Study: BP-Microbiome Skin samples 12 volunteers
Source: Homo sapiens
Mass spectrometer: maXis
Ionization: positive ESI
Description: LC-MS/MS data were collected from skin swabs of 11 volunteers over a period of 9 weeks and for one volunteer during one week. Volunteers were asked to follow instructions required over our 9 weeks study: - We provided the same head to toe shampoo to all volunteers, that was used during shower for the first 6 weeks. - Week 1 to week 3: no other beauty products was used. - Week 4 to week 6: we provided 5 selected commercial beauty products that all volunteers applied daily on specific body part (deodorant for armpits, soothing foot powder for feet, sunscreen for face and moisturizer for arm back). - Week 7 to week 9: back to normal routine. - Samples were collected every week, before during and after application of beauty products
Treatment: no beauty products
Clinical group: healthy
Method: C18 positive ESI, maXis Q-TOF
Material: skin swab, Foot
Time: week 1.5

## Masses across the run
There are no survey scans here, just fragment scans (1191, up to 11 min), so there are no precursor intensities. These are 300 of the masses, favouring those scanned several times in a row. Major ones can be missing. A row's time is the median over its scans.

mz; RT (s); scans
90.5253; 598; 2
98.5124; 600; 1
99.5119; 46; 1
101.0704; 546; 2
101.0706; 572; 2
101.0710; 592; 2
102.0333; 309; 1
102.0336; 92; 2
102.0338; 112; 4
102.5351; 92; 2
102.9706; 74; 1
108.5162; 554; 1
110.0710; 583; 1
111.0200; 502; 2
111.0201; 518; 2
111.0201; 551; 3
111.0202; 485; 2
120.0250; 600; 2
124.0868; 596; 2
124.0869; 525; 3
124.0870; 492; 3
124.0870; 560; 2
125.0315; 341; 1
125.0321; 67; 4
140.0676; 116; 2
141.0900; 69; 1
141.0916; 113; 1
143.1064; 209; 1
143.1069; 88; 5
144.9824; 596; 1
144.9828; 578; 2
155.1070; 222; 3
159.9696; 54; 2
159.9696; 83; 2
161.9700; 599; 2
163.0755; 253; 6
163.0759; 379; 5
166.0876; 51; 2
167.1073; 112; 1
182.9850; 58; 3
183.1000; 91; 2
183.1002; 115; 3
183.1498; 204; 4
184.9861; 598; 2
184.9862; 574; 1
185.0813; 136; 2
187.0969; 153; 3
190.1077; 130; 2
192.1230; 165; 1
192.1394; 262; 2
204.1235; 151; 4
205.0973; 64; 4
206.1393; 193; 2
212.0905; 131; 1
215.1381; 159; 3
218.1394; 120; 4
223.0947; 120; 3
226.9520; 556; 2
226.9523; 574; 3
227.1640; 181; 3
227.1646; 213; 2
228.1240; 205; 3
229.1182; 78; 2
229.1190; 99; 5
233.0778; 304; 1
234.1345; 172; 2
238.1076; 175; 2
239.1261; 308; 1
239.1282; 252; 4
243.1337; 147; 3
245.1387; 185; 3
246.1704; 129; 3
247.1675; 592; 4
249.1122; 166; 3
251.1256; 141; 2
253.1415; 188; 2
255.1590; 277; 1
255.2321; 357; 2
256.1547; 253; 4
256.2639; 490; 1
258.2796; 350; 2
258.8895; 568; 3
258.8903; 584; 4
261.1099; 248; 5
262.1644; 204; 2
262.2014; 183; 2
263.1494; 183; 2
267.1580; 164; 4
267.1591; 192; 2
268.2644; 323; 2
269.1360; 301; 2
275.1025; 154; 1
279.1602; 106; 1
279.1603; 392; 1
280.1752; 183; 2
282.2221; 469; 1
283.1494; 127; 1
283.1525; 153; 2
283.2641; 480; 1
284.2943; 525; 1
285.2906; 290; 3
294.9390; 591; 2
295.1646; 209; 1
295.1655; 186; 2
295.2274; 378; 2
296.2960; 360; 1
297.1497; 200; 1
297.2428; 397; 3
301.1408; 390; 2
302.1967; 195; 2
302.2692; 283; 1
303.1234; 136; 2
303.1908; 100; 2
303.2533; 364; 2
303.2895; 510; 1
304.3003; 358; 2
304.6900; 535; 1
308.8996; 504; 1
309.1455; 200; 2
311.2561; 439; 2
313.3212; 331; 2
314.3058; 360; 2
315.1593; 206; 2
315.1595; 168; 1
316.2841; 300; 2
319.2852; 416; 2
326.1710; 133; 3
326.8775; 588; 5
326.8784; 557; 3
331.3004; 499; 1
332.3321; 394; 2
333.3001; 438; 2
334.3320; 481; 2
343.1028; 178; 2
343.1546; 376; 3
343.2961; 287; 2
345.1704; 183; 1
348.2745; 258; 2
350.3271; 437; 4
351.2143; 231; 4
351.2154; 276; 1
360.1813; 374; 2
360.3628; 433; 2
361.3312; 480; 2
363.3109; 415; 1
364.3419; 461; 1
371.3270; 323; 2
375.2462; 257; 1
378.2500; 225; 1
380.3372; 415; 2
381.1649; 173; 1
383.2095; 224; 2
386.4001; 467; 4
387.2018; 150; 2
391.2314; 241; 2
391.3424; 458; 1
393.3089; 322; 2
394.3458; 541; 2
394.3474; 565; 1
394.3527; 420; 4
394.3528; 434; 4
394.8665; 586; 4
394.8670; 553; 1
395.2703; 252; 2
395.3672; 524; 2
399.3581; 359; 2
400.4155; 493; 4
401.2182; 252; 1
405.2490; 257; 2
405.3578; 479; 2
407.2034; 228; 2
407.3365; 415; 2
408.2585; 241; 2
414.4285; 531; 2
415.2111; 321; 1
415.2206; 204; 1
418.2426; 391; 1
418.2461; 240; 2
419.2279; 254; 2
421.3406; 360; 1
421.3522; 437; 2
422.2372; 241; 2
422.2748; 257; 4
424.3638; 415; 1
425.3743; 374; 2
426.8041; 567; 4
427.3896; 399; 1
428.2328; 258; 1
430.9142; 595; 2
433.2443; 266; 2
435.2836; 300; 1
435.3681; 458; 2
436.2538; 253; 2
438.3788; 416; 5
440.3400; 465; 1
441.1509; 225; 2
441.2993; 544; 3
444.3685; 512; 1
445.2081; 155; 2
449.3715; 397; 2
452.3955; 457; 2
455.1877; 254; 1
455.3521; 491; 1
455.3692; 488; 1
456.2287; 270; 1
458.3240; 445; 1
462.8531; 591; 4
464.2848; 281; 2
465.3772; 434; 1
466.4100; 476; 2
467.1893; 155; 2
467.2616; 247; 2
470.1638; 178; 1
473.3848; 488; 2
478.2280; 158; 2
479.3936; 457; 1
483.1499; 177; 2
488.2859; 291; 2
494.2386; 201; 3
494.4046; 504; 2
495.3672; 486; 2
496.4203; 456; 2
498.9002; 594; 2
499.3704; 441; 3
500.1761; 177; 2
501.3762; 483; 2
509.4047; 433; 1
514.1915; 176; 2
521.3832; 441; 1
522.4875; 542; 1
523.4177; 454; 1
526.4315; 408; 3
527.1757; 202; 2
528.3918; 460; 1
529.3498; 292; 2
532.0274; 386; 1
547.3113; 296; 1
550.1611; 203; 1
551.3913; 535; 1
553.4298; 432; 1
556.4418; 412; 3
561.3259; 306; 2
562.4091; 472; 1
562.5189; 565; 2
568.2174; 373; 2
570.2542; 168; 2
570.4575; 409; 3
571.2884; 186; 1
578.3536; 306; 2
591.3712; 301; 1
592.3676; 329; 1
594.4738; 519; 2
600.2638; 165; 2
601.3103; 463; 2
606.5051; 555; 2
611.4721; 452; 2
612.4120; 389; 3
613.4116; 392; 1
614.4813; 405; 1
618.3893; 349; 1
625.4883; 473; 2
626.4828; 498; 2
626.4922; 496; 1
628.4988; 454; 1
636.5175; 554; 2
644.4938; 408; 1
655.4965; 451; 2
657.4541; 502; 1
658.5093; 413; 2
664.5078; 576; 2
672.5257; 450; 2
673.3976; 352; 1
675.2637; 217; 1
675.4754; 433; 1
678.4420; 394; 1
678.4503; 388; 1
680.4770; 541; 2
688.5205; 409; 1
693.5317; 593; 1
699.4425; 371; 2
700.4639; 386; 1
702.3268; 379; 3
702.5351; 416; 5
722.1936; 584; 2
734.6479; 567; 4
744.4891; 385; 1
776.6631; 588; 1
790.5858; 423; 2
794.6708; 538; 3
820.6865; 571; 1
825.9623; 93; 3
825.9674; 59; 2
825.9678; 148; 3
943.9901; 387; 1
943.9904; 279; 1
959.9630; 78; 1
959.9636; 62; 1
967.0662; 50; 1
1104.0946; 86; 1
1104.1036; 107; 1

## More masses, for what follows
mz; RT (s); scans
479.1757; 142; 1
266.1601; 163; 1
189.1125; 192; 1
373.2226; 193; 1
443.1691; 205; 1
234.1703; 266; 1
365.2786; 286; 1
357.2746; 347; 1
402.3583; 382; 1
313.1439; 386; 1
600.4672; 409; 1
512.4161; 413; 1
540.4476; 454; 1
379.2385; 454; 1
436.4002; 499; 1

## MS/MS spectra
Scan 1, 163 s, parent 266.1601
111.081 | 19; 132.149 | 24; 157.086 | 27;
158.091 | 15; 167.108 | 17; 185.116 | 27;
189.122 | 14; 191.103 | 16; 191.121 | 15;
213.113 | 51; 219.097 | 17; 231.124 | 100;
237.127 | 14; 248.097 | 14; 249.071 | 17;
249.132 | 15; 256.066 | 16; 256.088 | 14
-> Tentatively the lipid MG 8:1;O2 (C11H20O6, [M+NH4]+). Estimated probability 0.83.
Annotated peaks: 249.132 C11H21O6+ (loss of NH3); 231.124 C11H19O5+ (loss of H2O + NH3); 213.113 C11H17O4+ (loss of 2 H2O + NH3); 185.116 C10H17O3+; 167.108 C10H15O2+; 157.086 C8H13O3+; 111.081 C7H11O+

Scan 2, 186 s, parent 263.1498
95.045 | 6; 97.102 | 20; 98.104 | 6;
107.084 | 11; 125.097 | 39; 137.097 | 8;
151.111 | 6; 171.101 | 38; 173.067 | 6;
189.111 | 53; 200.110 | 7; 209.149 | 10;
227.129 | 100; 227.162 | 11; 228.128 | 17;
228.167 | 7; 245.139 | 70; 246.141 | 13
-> Likely the lipid MG 9:1;O2 (C12H22O6, [M+H]+). Estimated probability 0.74.
Annotated peaks: 245.139 C12H21O5+ (loss of H2O); 227.129 C12H19O4+ (loss of 2 H2O); 189.111 C9H17O4+ (loss of C3H6O2); 171.101 C9H15O3+ (loss of C3H8O3); 151.111 C10H15O+; 137.097 C9H13O+; 125.097 C8H13O+ (loss of C4H10O5); 107.084 C8H11+; 97.102 C7H13+ (loss of C5H10O6)

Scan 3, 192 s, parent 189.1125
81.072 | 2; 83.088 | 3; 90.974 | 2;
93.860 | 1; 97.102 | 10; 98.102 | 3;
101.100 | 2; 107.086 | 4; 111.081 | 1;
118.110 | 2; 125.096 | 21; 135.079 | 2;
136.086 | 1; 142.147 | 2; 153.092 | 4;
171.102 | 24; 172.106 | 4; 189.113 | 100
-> C9H16O4, seen as [M+H]+. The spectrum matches Azelaic acid, O=C(O)CCCCCCCC(=O)O (MSI level 2). Shorthand FA 9:1;O2.
Annotated peaks: 189.113 C9H17O4+ precursor; 171.102 C9H15O3+ (loss of H2O); 153.092 C9H13O2+ (loss of 2 H2O); 135.079 C9H11O+ (loss of 3 H2O); 125.096 C8H13O+ (loss of CH2O2 + H2O); 111.081 C7H11O+ (loss of C2H6O3); 107.086 C8H11+; 97.102 C7H13+ (loss of C2H4O4)

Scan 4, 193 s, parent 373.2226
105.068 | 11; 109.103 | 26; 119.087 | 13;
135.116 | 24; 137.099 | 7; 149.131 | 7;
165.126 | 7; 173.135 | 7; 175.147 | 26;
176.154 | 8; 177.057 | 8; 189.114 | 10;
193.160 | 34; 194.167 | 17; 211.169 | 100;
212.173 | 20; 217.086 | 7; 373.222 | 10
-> Tentatively CC1=C(CCC(C)OC2OC(CO)C(O)C(O)C2O)C(C)(C)CC(=O)C1 or a related isomer (C19H32O7, [M+H]+). Estimated probability 0.52.
Annotated peaks: 373.222 C19H33O7+ precursor; 211.169 C13H23O2+ (loss of C6H10O5); 193.160 C13H21O+ (loss of C6H12O6); 175.147 C13H19+ (loss of C6H14O7); 165.126 C11H17O+; 149.131 C11H17+; 135.116 C10H15+; 119.087 C9H11+

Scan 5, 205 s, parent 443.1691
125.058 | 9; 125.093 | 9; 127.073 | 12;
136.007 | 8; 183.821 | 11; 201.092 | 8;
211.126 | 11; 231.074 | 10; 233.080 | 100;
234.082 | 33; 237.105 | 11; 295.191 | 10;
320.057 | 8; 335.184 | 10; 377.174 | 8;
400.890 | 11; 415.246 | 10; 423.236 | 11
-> [2M+Na]+ of C11H14O4; best candidate, uncertain: 2-(2-Hydroxyethoxy)ethyl benzoate, O=C(OCCOCCO)c1ccccc1. This ion alone may not settle the call. Estimated probability 0.65.
Annotated peaks: 201.092 C13H13O2+; 127.073 C5H12NaO2+; 125.093 C6H14NaO+; 125.058 C5H10NaO2+

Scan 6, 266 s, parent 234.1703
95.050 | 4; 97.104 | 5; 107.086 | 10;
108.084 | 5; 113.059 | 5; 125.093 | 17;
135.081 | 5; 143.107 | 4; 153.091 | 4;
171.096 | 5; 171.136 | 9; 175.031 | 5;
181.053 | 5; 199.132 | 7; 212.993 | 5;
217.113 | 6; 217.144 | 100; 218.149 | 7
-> [M+NH4]+ of C11H20O4; best candidate, uncertain: azelaic acid monoethyl ester, CCOC(=O)CCCCCCCC(=O)O. Estimated probability 0.65.
Structure candidates for C11H20O4 [M+NH4]+, most likely first: azelaic acid monoethyl ester, CCOC(=O)CCCCCCCC(=O)O: 65%; other: 35%
Annotated peaks: 217.144 C11H21O4+ (loss of NH3); 199.132 C11H19O3+ (loss of H2O + NH3); 153.091 C9H13O2+; 143.107 C8H15O2+ (loss of C3H9NO2); 135.081 C9H11O+; 113.059 C6H9O2+; 107.086 C8H11+; 95.050 C6H7O+

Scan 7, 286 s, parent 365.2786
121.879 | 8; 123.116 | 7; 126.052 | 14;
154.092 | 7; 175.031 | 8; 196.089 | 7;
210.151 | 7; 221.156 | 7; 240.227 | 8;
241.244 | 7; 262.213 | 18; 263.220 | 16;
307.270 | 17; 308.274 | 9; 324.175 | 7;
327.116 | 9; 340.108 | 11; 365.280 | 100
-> Lauramidopropyl betaine, CCCCCCCCCCCC(=O)NCCC[N+](C)(C)CC(=O)[O-] or a close isomer (C19H38N2O3, [M+Na]+).

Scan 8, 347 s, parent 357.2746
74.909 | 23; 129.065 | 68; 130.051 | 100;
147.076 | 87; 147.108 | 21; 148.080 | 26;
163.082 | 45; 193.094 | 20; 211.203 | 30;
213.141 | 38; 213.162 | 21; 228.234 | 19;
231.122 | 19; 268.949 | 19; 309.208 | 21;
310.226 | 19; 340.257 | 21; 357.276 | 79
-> Likely Gln-C14:0, CCCCCCCCCCCCCC(=O)NC(CCC(N)=O)C(=O)O or a close isomer (C19H36N2O4, [M+H]+).

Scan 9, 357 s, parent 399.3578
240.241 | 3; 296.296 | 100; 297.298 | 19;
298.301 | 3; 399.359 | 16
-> Likely pendecamaine, CCCCCCCCCCCCCCCC(=O)NCCC[N+](C)(C)CC(=O)[O-] or a close isomer (C23H46N2O3, [M+H]+). A better scan would help confirm this. Estimated probability 0.75.
Annotated peaks: 399.359 C23H47N2O3+ precursor; 296.296 C19H38NO+ (loss of C4H9NO2)

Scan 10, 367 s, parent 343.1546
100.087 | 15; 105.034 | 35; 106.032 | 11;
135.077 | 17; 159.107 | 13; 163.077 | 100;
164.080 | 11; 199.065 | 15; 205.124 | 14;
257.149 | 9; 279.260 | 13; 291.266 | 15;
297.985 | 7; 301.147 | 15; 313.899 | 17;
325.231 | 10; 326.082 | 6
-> Likely Di(propylene glycol) dibenzoate, CC(COCC(C)OC(=O)c1ccccc1)OC(=O)c1ccccc1 (C20H22O5, [M+H]+). Estimated probability 0.83.
Structure candidates for C20H22O5 [M+H]+, most likely first: Di(propylene glycol) dibenzoate, CC(COCC(C)OC(=O)c1ccccc1)OC(=O)c1ccccc1: 83%; other: 17%
Annotated peaks: 205.124 C13H17O2+ (loss of C7H6O3); 163.077 C10H11O2+ (*CC(C)OC(=O)c1ccccc1); 105.034 C7H5O+ benzoyl

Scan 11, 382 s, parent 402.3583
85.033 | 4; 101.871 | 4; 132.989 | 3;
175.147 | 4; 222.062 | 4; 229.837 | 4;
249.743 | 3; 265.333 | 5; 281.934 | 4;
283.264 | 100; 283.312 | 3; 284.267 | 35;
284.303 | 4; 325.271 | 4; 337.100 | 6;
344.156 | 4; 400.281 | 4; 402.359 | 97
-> Tentatively 2-hexadecanoyloxyethyl-bis(2-hydroxyethyl)-methylazanium, CCCCCCCCCCCCCCCC(=O)OCC[N+](C)(CCO)CCO or a related isomer (C23H48NO4, [M]+). A better scan would help confirm this. Estimated probability 0.64.
Annotated peaks: 402.359 C23H48NO4+ precursor; 283.264 C18H35O2+ (loss of C5H13NO2); 175.147 C13H19+

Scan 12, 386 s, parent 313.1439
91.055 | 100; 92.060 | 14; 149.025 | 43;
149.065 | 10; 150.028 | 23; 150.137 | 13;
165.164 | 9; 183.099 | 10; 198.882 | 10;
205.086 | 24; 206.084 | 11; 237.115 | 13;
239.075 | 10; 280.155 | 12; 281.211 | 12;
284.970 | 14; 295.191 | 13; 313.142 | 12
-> Likely Benzyl butyl phthalate, CCCCOC(=O)c1ccccc1C(=O)OCc1ccccc1 or a close isomer (C19H20O4, [M+H]+). Much of the strong signal is not assigned to this ion.

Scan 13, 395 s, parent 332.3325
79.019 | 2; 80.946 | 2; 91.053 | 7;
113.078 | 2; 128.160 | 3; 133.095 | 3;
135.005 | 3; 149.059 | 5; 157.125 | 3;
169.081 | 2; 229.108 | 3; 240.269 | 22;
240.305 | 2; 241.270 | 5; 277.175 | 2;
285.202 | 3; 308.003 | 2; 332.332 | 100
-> Tentatively Benzyl-dimethyl-tetradecylammonium, CCCCCCCCCCCCCC[N+](C)(C)Cc1ccccc1 or a related isomer (C23H42N, [M]+).

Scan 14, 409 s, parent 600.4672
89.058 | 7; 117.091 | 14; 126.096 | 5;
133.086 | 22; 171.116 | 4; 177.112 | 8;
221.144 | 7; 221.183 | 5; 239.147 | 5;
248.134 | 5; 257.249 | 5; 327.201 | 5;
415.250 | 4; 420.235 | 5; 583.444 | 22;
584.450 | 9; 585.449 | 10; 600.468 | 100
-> Tentatively Polidocanol, CCCCCCCCCCCCOCCOCCOCCOCCOCCOCCOCCOCCOCCO or a related isomer (C30H62O10, [M+NH4]+). Estimated probability 0.62.
Annotated peaks: 600.468 C30H66NO10+ precursor; 583.444 C30H63O10+ (loss of NH3); 415.250 C18H39O10+ (loss of C12H27N); 327.201 C14H31O8+; 257.249 C16H33O2+; 239.147 C10H23O6+; 177.112 C8H17O4+; 171.116 C13H15+; 133.086 C6H13O3+; 117.091 C6H13O2+; 89.058 C4H9O2+

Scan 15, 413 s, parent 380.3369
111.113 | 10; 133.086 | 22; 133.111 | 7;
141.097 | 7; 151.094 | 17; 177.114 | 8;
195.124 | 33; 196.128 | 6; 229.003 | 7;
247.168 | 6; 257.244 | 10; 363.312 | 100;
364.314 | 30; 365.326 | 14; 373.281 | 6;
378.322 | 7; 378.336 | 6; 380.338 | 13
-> Likely 3,6,9,12-Tetraoxatetracosan-1-ol, CCCCCCCCCCCCOCCOCCOCCOCCO or a close isomer (C20H42O5, [M+NH4]+). Estimated probability 0.83.
Annotated peaks: 363.312 C20H43O5+ (loss of NH3)

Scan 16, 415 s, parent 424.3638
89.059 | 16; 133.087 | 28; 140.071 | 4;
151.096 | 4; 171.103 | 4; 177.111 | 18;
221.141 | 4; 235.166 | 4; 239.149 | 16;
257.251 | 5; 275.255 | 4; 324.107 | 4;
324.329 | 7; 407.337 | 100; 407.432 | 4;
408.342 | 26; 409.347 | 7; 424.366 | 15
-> Likely Laureth-5, CCCCCCCCCCCCOCCOCCOCCOCCOCCO or a close isomer (C22H46O6, [M+NH4]+). Estimated probability 0.78.
Annotated peaks: 424.366 C22H50NO6+ precursor; 407.337 C22H47O6+ (loss of NH3); 324.329 C21H42NO+; 239.149 C10H23O6+ (loss of C12H27N)

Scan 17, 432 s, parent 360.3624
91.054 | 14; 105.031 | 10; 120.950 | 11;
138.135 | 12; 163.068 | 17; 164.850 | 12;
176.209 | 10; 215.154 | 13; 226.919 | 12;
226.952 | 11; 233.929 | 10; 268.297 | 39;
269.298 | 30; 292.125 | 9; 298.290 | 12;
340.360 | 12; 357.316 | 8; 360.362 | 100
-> Tentatively Cetalkonium, CCCCCCCCCCCCCCCC[N+](C)(C)Cc1ccccc1 or a related isomer (C25H46N, [M]+).

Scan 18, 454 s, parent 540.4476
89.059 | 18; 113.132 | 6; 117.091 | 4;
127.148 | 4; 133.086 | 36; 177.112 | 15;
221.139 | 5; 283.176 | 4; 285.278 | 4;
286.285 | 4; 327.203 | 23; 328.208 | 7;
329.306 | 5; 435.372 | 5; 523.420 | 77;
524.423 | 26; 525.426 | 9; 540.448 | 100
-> Tentatively CCCCCCCCCCCCCCOCCOCCOCCOCCOCCOCCOCCO or a related isomer (C28H58O8, [M+NH4]+). Estimated probability 0.63.
Annotated peaks: 540.448 C28H62NO8+ precursor; 523.420 C28H59O8+ (loss of NH3); 327.203 C14H31O8+; 285.278 C18H37O2+; 283.176 C12H27O7+; 127.148 C9H19+; 117.091 C6H13O2+; 113.132 C8H17+

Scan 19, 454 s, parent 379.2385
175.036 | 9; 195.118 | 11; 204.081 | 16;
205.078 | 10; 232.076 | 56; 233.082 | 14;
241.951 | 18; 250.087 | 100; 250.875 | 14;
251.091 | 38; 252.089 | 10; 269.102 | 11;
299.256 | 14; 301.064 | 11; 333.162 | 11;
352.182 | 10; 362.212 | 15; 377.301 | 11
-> [M+NH4]+ of C24H27NO2; best candidate, uncertain: Octocrylene, CCCCC(CC)COC(=O)C(C#N)=C(c1ccccc1)c1ccccc1.

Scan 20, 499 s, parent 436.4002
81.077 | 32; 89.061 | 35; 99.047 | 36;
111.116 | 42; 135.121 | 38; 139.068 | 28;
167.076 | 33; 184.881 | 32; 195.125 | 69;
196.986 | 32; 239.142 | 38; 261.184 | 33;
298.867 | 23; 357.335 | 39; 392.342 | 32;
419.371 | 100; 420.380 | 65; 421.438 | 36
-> Tentatively 2-[2-[2-(2-hexadecoxyethoxy)ethoxy]ethoxy]ethanol, CCCCCCCCCCCCCCCCOCCOCCOCCOCCO or a related isomer (C24H50O5, [M+NH4]+).

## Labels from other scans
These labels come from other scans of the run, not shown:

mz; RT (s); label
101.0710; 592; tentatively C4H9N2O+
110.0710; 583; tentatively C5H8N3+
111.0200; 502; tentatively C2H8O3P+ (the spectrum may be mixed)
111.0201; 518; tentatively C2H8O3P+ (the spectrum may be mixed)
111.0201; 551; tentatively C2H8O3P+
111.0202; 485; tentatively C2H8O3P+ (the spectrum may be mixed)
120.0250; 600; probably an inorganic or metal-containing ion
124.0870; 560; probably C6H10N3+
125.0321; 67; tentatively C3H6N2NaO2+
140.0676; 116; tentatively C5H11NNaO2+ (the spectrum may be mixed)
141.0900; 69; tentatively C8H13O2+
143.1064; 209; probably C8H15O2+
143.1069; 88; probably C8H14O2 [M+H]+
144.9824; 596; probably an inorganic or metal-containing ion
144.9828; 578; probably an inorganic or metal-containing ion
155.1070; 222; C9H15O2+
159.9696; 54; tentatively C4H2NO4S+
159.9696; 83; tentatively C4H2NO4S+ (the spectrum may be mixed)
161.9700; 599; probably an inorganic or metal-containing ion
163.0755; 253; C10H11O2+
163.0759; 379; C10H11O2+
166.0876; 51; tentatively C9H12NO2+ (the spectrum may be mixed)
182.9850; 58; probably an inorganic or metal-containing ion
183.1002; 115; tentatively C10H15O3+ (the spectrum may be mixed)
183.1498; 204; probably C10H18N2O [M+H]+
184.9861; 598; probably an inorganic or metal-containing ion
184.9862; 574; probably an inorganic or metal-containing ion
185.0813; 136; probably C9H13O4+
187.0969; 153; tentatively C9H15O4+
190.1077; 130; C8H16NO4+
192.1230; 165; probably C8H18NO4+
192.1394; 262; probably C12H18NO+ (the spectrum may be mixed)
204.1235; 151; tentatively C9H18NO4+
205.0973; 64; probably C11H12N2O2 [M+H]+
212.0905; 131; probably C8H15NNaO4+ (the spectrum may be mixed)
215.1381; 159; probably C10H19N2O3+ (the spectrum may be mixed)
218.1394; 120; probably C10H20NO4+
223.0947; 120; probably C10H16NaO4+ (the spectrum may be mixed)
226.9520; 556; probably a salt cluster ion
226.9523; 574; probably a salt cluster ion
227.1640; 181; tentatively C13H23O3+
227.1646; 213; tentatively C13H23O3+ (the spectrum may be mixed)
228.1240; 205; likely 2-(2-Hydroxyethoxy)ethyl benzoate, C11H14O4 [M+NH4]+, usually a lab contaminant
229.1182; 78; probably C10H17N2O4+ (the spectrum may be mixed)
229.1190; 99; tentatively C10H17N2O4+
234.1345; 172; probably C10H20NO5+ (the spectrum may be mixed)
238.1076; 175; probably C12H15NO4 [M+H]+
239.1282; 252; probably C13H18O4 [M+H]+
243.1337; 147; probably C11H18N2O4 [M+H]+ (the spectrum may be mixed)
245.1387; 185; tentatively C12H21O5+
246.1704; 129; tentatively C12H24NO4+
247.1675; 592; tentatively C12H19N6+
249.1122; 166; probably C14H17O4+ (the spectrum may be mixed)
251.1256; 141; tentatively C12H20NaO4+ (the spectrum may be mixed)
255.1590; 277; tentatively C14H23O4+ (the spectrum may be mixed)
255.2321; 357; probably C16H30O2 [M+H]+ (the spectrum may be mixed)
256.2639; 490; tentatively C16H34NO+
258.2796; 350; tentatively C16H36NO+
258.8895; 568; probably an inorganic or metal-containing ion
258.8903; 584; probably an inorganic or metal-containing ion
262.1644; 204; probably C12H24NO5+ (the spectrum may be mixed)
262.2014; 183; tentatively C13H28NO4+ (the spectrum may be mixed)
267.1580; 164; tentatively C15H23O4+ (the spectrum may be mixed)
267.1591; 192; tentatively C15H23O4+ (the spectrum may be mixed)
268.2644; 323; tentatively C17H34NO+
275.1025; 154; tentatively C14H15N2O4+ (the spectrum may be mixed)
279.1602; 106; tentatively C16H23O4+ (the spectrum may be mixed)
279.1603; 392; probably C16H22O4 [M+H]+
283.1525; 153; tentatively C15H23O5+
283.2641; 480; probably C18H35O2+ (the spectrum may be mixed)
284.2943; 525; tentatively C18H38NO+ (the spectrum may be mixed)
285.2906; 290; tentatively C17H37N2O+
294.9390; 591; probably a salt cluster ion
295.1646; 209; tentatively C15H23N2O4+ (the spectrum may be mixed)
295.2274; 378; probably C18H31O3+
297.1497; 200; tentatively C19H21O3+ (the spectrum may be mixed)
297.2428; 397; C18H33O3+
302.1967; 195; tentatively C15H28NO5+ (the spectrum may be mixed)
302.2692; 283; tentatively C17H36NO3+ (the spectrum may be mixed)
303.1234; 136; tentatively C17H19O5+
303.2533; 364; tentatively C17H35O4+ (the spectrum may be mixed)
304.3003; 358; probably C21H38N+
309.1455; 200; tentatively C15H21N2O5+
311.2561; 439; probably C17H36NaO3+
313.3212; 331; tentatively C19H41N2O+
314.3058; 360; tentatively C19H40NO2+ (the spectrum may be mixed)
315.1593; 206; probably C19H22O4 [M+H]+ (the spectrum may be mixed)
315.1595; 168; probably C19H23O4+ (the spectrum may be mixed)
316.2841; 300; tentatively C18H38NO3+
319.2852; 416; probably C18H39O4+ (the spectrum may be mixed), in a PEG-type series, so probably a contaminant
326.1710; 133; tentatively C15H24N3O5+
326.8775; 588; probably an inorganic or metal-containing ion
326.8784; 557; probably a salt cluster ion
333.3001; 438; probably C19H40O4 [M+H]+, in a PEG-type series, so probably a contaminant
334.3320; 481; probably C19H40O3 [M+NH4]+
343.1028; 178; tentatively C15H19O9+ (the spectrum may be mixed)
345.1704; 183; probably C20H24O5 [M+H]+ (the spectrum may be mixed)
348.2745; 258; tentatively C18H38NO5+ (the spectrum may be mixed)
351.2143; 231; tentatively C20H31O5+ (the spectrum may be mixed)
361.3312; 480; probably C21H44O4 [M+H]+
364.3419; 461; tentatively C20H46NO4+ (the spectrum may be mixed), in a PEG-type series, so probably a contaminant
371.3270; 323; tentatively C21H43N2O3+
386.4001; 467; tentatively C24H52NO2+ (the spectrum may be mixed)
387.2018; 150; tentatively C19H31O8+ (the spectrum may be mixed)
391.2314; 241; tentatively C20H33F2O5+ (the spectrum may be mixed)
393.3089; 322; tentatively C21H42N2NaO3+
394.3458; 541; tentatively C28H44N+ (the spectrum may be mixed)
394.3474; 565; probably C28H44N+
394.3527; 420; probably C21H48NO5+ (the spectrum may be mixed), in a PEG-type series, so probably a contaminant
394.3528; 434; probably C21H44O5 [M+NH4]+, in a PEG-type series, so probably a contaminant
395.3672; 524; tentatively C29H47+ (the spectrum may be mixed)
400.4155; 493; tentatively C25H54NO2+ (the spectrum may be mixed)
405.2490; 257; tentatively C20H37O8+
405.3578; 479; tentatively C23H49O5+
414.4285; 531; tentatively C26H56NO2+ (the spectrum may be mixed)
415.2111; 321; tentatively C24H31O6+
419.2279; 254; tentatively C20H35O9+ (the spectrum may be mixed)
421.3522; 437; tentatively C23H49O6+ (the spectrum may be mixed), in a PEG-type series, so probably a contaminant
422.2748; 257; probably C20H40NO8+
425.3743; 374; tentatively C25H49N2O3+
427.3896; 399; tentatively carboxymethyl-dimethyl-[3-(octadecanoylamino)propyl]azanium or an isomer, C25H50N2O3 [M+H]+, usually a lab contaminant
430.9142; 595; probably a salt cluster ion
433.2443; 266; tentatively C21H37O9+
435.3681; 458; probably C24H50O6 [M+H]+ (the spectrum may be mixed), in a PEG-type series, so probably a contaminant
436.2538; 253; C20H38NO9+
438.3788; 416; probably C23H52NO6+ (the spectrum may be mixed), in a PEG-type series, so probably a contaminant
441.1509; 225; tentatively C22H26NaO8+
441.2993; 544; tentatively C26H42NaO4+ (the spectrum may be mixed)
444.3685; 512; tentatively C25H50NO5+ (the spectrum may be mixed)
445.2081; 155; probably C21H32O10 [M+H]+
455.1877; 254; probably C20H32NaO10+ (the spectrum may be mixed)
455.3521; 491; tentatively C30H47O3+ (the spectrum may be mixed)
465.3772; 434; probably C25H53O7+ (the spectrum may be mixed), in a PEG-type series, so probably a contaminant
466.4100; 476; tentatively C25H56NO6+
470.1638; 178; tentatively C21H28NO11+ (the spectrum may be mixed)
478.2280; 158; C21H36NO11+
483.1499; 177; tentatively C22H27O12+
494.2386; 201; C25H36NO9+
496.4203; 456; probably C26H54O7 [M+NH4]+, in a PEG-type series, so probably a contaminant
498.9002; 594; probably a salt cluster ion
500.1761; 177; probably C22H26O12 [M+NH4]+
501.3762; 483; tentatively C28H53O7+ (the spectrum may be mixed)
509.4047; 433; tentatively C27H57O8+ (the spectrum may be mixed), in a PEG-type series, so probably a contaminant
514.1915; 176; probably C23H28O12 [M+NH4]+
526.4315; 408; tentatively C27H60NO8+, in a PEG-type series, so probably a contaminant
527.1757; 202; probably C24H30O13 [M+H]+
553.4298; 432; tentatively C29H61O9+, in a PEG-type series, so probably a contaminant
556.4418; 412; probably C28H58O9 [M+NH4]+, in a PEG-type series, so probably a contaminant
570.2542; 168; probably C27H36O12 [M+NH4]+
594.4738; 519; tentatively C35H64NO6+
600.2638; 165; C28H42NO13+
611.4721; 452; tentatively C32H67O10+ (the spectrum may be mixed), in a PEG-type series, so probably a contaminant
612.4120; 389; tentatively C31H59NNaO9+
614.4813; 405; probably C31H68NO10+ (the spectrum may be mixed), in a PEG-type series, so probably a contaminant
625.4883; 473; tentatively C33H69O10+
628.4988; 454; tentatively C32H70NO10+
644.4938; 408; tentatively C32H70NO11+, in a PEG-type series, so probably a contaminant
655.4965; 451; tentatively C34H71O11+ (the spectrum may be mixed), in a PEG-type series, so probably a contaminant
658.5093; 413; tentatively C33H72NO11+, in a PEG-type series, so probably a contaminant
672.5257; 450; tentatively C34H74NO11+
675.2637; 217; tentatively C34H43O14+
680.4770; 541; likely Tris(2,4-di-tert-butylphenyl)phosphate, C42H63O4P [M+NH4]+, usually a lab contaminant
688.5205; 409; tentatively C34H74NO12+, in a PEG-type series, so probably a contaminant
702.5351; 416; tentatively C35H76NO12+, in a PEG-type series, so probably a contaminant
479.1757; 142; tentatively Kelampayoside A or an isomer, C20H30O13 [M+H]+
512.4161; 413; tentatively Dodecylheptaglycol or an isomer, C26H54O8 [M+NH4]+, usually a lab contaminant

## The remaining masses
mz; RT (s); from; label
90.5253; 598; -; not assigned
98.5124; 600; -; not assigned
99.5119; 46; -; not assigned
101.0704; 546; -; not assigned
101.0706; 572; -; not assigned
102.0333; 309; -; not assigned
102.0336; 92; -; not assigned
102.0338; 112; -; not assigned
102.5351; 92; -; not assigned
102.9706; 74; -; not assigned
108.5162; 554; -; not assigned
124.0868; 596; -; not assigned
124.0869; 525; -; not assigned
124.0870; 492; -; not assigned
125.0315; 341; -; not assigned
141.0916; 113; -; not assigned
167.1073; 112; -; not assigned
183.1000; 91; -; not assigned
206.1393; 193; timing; probably [M+NH4]+ of the molecule that gives 189.1125 (putatively Azelaic acid)
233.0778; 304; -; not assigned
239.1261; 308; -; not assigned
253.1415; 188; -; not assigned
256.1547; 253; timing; probably [M+NH4]+ of the molecule that gives 239.1282 (C13H18O4)
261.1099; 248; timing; probably [M+Na]+ of the molecule that gives 239.1282 (C13H18O4)
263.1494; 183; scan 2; likely MG 9:1;O2, C12H22O6 [M+H]+
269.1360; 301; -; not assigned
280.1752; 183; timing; probably [M+NH4]+ of the molecule that gives 263.1494 (likely MG 9:1;O2)
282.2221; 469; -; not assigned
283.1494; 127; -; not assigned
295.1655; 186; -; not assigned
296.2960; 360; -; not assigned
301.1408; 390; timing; probably [M+Na]+ of the molecule that gives 279.1603 (C16H22O4)
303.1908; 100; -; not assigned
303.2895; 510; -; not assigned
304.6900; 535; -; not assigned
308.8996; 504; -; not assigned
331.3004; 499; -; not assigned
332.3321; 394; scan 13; tentatively Benzyl-dimethyl-tetradecylammonium or an isomer, C23H42N [M]+, usually a lab contaminant
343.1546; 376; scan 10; likely Di(propylene glycol) dibenzoate, C20H22O5 [M+H]+, usually a lab contaminant
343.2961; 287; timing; probably [M+H]+ of the molecule that gives 365.2786 (likely Lauramidopropyl betaine or an isomer), usually a lab contaminant
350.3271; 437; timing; probably [M+NH4]+ of the molecule that gives 333.3001 (C19H40O4), in a PEG-type series, so probably a contaminant
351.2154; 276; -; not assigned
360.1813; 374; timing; probably [M+NH4]+ of the molecule that gives 343.1546 (likely Di(propylene glycol) dibenzoate), usually a lab contaminant
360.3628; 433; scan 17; tentatively Cetalkonium or an isomer, C25H46N [M]+, usually a lab contaminant
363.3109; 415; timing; probably [M+H]+ of the molecule that gives 380.3372 (likely 3,6,9,12-Tetraoxatetracosan-1-ol or an isomer), usually a lab contaminant
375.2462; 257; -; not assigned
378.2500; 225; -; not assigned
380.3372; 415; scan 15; likely 3,6,9,12-Tetraoxatetracosan-1-ol or an isomer, C20H42O5 [M+NH4]+, usually a lab contaminant
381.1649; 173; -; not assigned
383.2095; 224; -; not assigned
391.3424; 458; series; probably a PEG-type polymer or detergent, one of a series 44.026 Da apart in neutral mass
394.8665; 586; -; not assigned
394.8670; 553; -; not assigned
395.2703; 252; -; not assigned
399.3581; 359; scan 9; likely pendecamaine or an isomer, C23H46N2O3 [M+H]+, usually a lab contaminant
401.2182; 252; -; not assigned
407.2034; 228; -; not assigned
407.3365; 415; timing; probably [M+H]+ of the molecule that gives 424.3638 (likely Laureth-5 or an isomer), usually a lab contaminant
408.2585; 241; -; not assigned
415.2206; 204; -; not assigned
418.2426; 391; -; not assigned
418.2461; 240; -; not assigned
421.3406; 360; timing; probably [M+Na]+ of the molecule that gives 399.3581 (likely pendecamaine or an isomer), usually a lab contaminant
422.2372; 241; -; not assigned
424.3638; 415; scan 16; likely Laureth-5 or an isomer, C22H46O6 [M+NH4]+, usually a lab contaminant
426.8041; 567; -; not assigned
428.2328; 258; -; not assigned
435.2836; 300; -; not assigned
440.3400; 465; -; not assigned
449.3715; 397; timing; probably [M+Na]+ of the molecule that gives 427.3896 (C25H50N2O3), usually a lab contaminant
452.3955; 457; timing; probably [M+NH4]+ of the molecule that gives 435.3681 (C24H50O6), in a PEG-type series, so probably a contaminant
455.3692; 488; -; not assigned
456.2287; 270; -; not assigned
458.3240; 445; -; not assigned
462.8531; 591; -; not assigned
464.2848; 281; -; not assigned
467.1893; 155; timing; probably [M+Na]+ of the molecule that gives 445.2081 (C21H32O10)
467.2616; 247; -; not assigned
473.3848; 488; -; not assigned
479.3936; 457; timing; probably [M+H]+ of the molecule that gives 496.4203 (C26H54O7), in a PEG-type series, so probably a contaminant
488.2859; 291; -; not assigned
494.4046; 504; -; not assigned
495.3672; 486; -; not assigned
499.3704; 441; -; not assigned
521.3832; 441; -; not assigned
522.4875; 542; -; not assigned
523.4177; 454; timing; probably [M+H]+ of the molecule that gives 540.4476 (tentatively CCCCCCCCCCCCCCOCCOCCOCCOCCOCCOCCOCCO or an isomer), usually a lab contaminant
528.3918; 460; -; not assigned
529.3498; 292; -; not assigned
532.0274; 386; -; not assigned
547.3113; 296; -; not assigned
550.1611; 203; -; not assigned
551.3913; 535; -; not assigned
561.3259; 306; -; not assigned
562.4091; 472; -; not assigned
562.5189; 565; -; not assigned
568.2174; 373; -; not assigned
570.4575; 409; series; probably a PEG-type polymer or detergent, one of a series 44.026 Da apart in neutral mass
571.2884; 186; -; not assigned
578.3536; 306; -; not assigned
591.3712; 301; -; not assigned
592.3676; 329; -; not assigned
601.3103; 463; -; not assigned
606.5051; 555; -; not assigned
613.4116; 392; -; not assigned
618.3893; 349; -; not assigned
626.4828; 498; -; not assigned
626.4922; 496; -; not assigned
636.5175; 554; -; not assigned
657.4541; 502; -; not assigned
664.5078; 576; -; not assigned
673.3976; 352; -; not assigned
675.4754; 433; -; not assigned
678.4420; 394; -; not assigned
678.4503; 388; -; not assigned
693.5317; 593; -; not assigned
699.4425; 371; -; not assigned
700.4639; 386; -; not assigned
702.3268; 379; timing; probably [2M+NH4]+ of the molecule that gives 343.1546 (likely Di(propylene glycol) dibenzoate), usually a lab contaminant
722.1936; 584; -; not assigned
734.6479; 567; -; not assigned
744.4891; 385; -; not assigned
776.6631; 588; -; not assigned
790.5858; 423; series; probably a PEG-type polymer or detergent, one of a series 44.026 Da apart in neutral mass
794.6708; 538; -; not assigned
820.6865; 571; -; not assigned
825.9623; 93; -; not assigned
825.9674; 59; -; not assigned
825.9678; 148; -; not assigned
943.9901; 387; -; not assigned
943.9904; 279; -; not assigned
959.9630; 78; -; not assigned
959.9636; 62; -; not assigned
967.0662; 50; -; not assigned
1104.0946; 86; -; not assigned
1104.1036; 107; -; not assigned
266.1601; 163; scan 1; tentatively MG 8:1;O2, C11H20O6 [M+NH4]+
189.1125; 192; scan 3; putatively Azelaic acid, C9H16O4 [M+H]+
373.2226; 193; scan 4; tentatively CC1=C(CCC(C)OC2OC(CO)C(O)C(O)C2O)C(C)(C)CC(=O)C1 or an isomer, C19H32O7 [M+H]+
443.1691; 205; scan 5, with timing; probably [2M+Na]+ of the molecule that gives 228.1240 (likely 2-(2-Hydroxyethoxy)ethyl benzoate), usually a lab contaminant
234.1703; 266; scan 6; tentatively azelaic acid monoethyl ester, C11H20O4 [M+NH4]+
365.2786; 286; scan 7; likely Lauramidopropyl betaine or an isomer, C19H38N2O3 [M+Na]+, usually a lab contaminant
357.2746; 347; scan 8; likely Gln-C14:0 or an isomer, C19H36N2O4 [M+H]+
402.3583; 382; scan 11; tentatively 2-hexadecanoyloxyethyl-bis(2-hydroxyethyl)-methylazanium or an isomer, C23H48NO4 [M]+, usually a lab contaminant
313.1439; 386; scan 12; likely Benzyl butyl phthalate or an isomer, C19H20O4 [M+H]+ (the spectrum may be mixed), usually a lab contaminant
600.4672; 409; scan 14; tentatively Polidocanol or an isomer, C30H62O10 [M+NH4]+, usually a lab contaminant
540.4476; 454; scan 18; tentatively CCCCCCCCCCCCCCOCCOCCOCCOCCOCCOCCOCCO or an isomer, C28H58O8 [M+NH4]+, usually a lab contaminant
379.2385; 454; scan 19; tentatively Octocrylene, C24H27NO2 [M+NH4]+, usually a lab contaminant
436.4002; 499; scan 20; tentatively 2-[2-[2-(2-hexadecoxyethoxy)ethoxy]ethoxy]ethanol or an isomer, C24H50O5 [M+NH4]+, usually a lab contaminant

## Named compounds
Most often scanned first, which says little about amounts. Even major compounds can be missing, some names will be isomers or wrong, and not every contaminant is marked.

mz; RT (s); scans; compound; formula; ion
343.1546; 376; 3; likely Di(propylene glycol) dibenzoate, usually a lab contaminant; C20H22O5; [M+H]+
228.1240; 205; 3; likely 2-(2-Hydroxyethoxy)ethyl benzoate, usually a lab contaminant; C11H14O4; [M+NH4]+
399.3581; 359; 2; likely pendecamaine or an isomer, usually a lab contaminant; C23H46N2O3; [M+H]+
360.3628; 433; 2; tentatively Cetalkonium or an isomer, usually a lab contaminant; C25H46N; [M]+
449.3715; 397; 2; tentatively carboxymethyl-dimethyl-[3-(octadecanoylamino)propyl]azanium or an isomer, usually a lab contaminant; C25H50N2O3; probably [M+Na]+
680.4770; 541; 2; likely Tris(2,4-di-tert-butylphenyl)phosphate, usually a lab contaminant; C42H63O4P; [M+NH4]+
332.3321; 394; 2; tentatively Benzyl-dimethyl-tetradecylammonium or an isomer, usually a lab contaminant; C23H42N; [M]+
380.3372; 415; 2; likely 3,6,9,12-Tetraoxatetracosan-1-ol or an isomer, usually a lab contaminant; C20H42O5; [M+NH4]+
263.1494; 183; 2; likely MG 9:1;O2; C12H22O6; [M+H]+
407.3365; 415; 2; likely Laureth-5 or an isomer, usually a lab contaminant; C22H46O6; probably [M+H]+
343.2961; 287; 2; likely Lauramidopropyl betaine or an isomer, usually a lab contaminant; C19H38N2O3; probably [M+H]+
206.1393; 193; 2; putatively Azelaic acid; C9H16O4; probably [M+NH4]+
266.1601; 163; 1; tentatively MG 8:1;O2; C11H20O6; [M+NH4]+
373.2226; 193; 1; tentatively CC1=C(CCC(C)OC2OC(CO)C(O)C(O)C2O)C(C)(C)CC(=O)C1 or an isomer; C19H32O7; [M+H]+
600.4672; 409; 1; tentatively Polidocanol or an isomer, usually a lab contaminant; C30H62O10; [M+NH4]+
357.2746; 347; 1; likely Gln-C14:0 or an isomer; C19H36N2O4; [M+H]+
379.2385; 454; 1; tentatively Octocrylene, usually a lab contaminant; C24H27NO2; [M+NH4]+
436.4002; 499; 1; tentatively 2-[2-[2-(2-hexadecoxyethoxy)ethoxy]ethoxy]ethanol or an isomer, usually a lab contaminant; C24H50O5; [M+NH4]+
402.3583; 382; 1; tentatively 2-hexadecanoyloxyethyl-bis(2-hydroxyethyl)-methylazanium or an isomer, usually a lab contaminant; C23H48NO4; [M]+
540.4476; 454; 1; tentatively CCCCCCCCCCCCCCOCCOCCOCCOCCOCCOCCOCCO or an isomer, usually a lab contaminant; C28H58O8; [M+NH4]+
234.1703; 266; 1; tentatively azelaic acid monoethyl ester; C11H20O4; [M+NH4]+
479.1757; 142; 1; tentatively Kelampayoside A or an isomer; C20H30O13; [M+H]+
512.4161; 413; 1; tentatively Dodecylheptaglycol or an isomer, usually a lab contaminant; C26H54O8; [M+NH4]+
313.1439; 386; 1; likely Benzyl butyl phthalate or an isomer (the spectrum may be mixed), usually a lab contaminant; C19H20O4; [M+H]+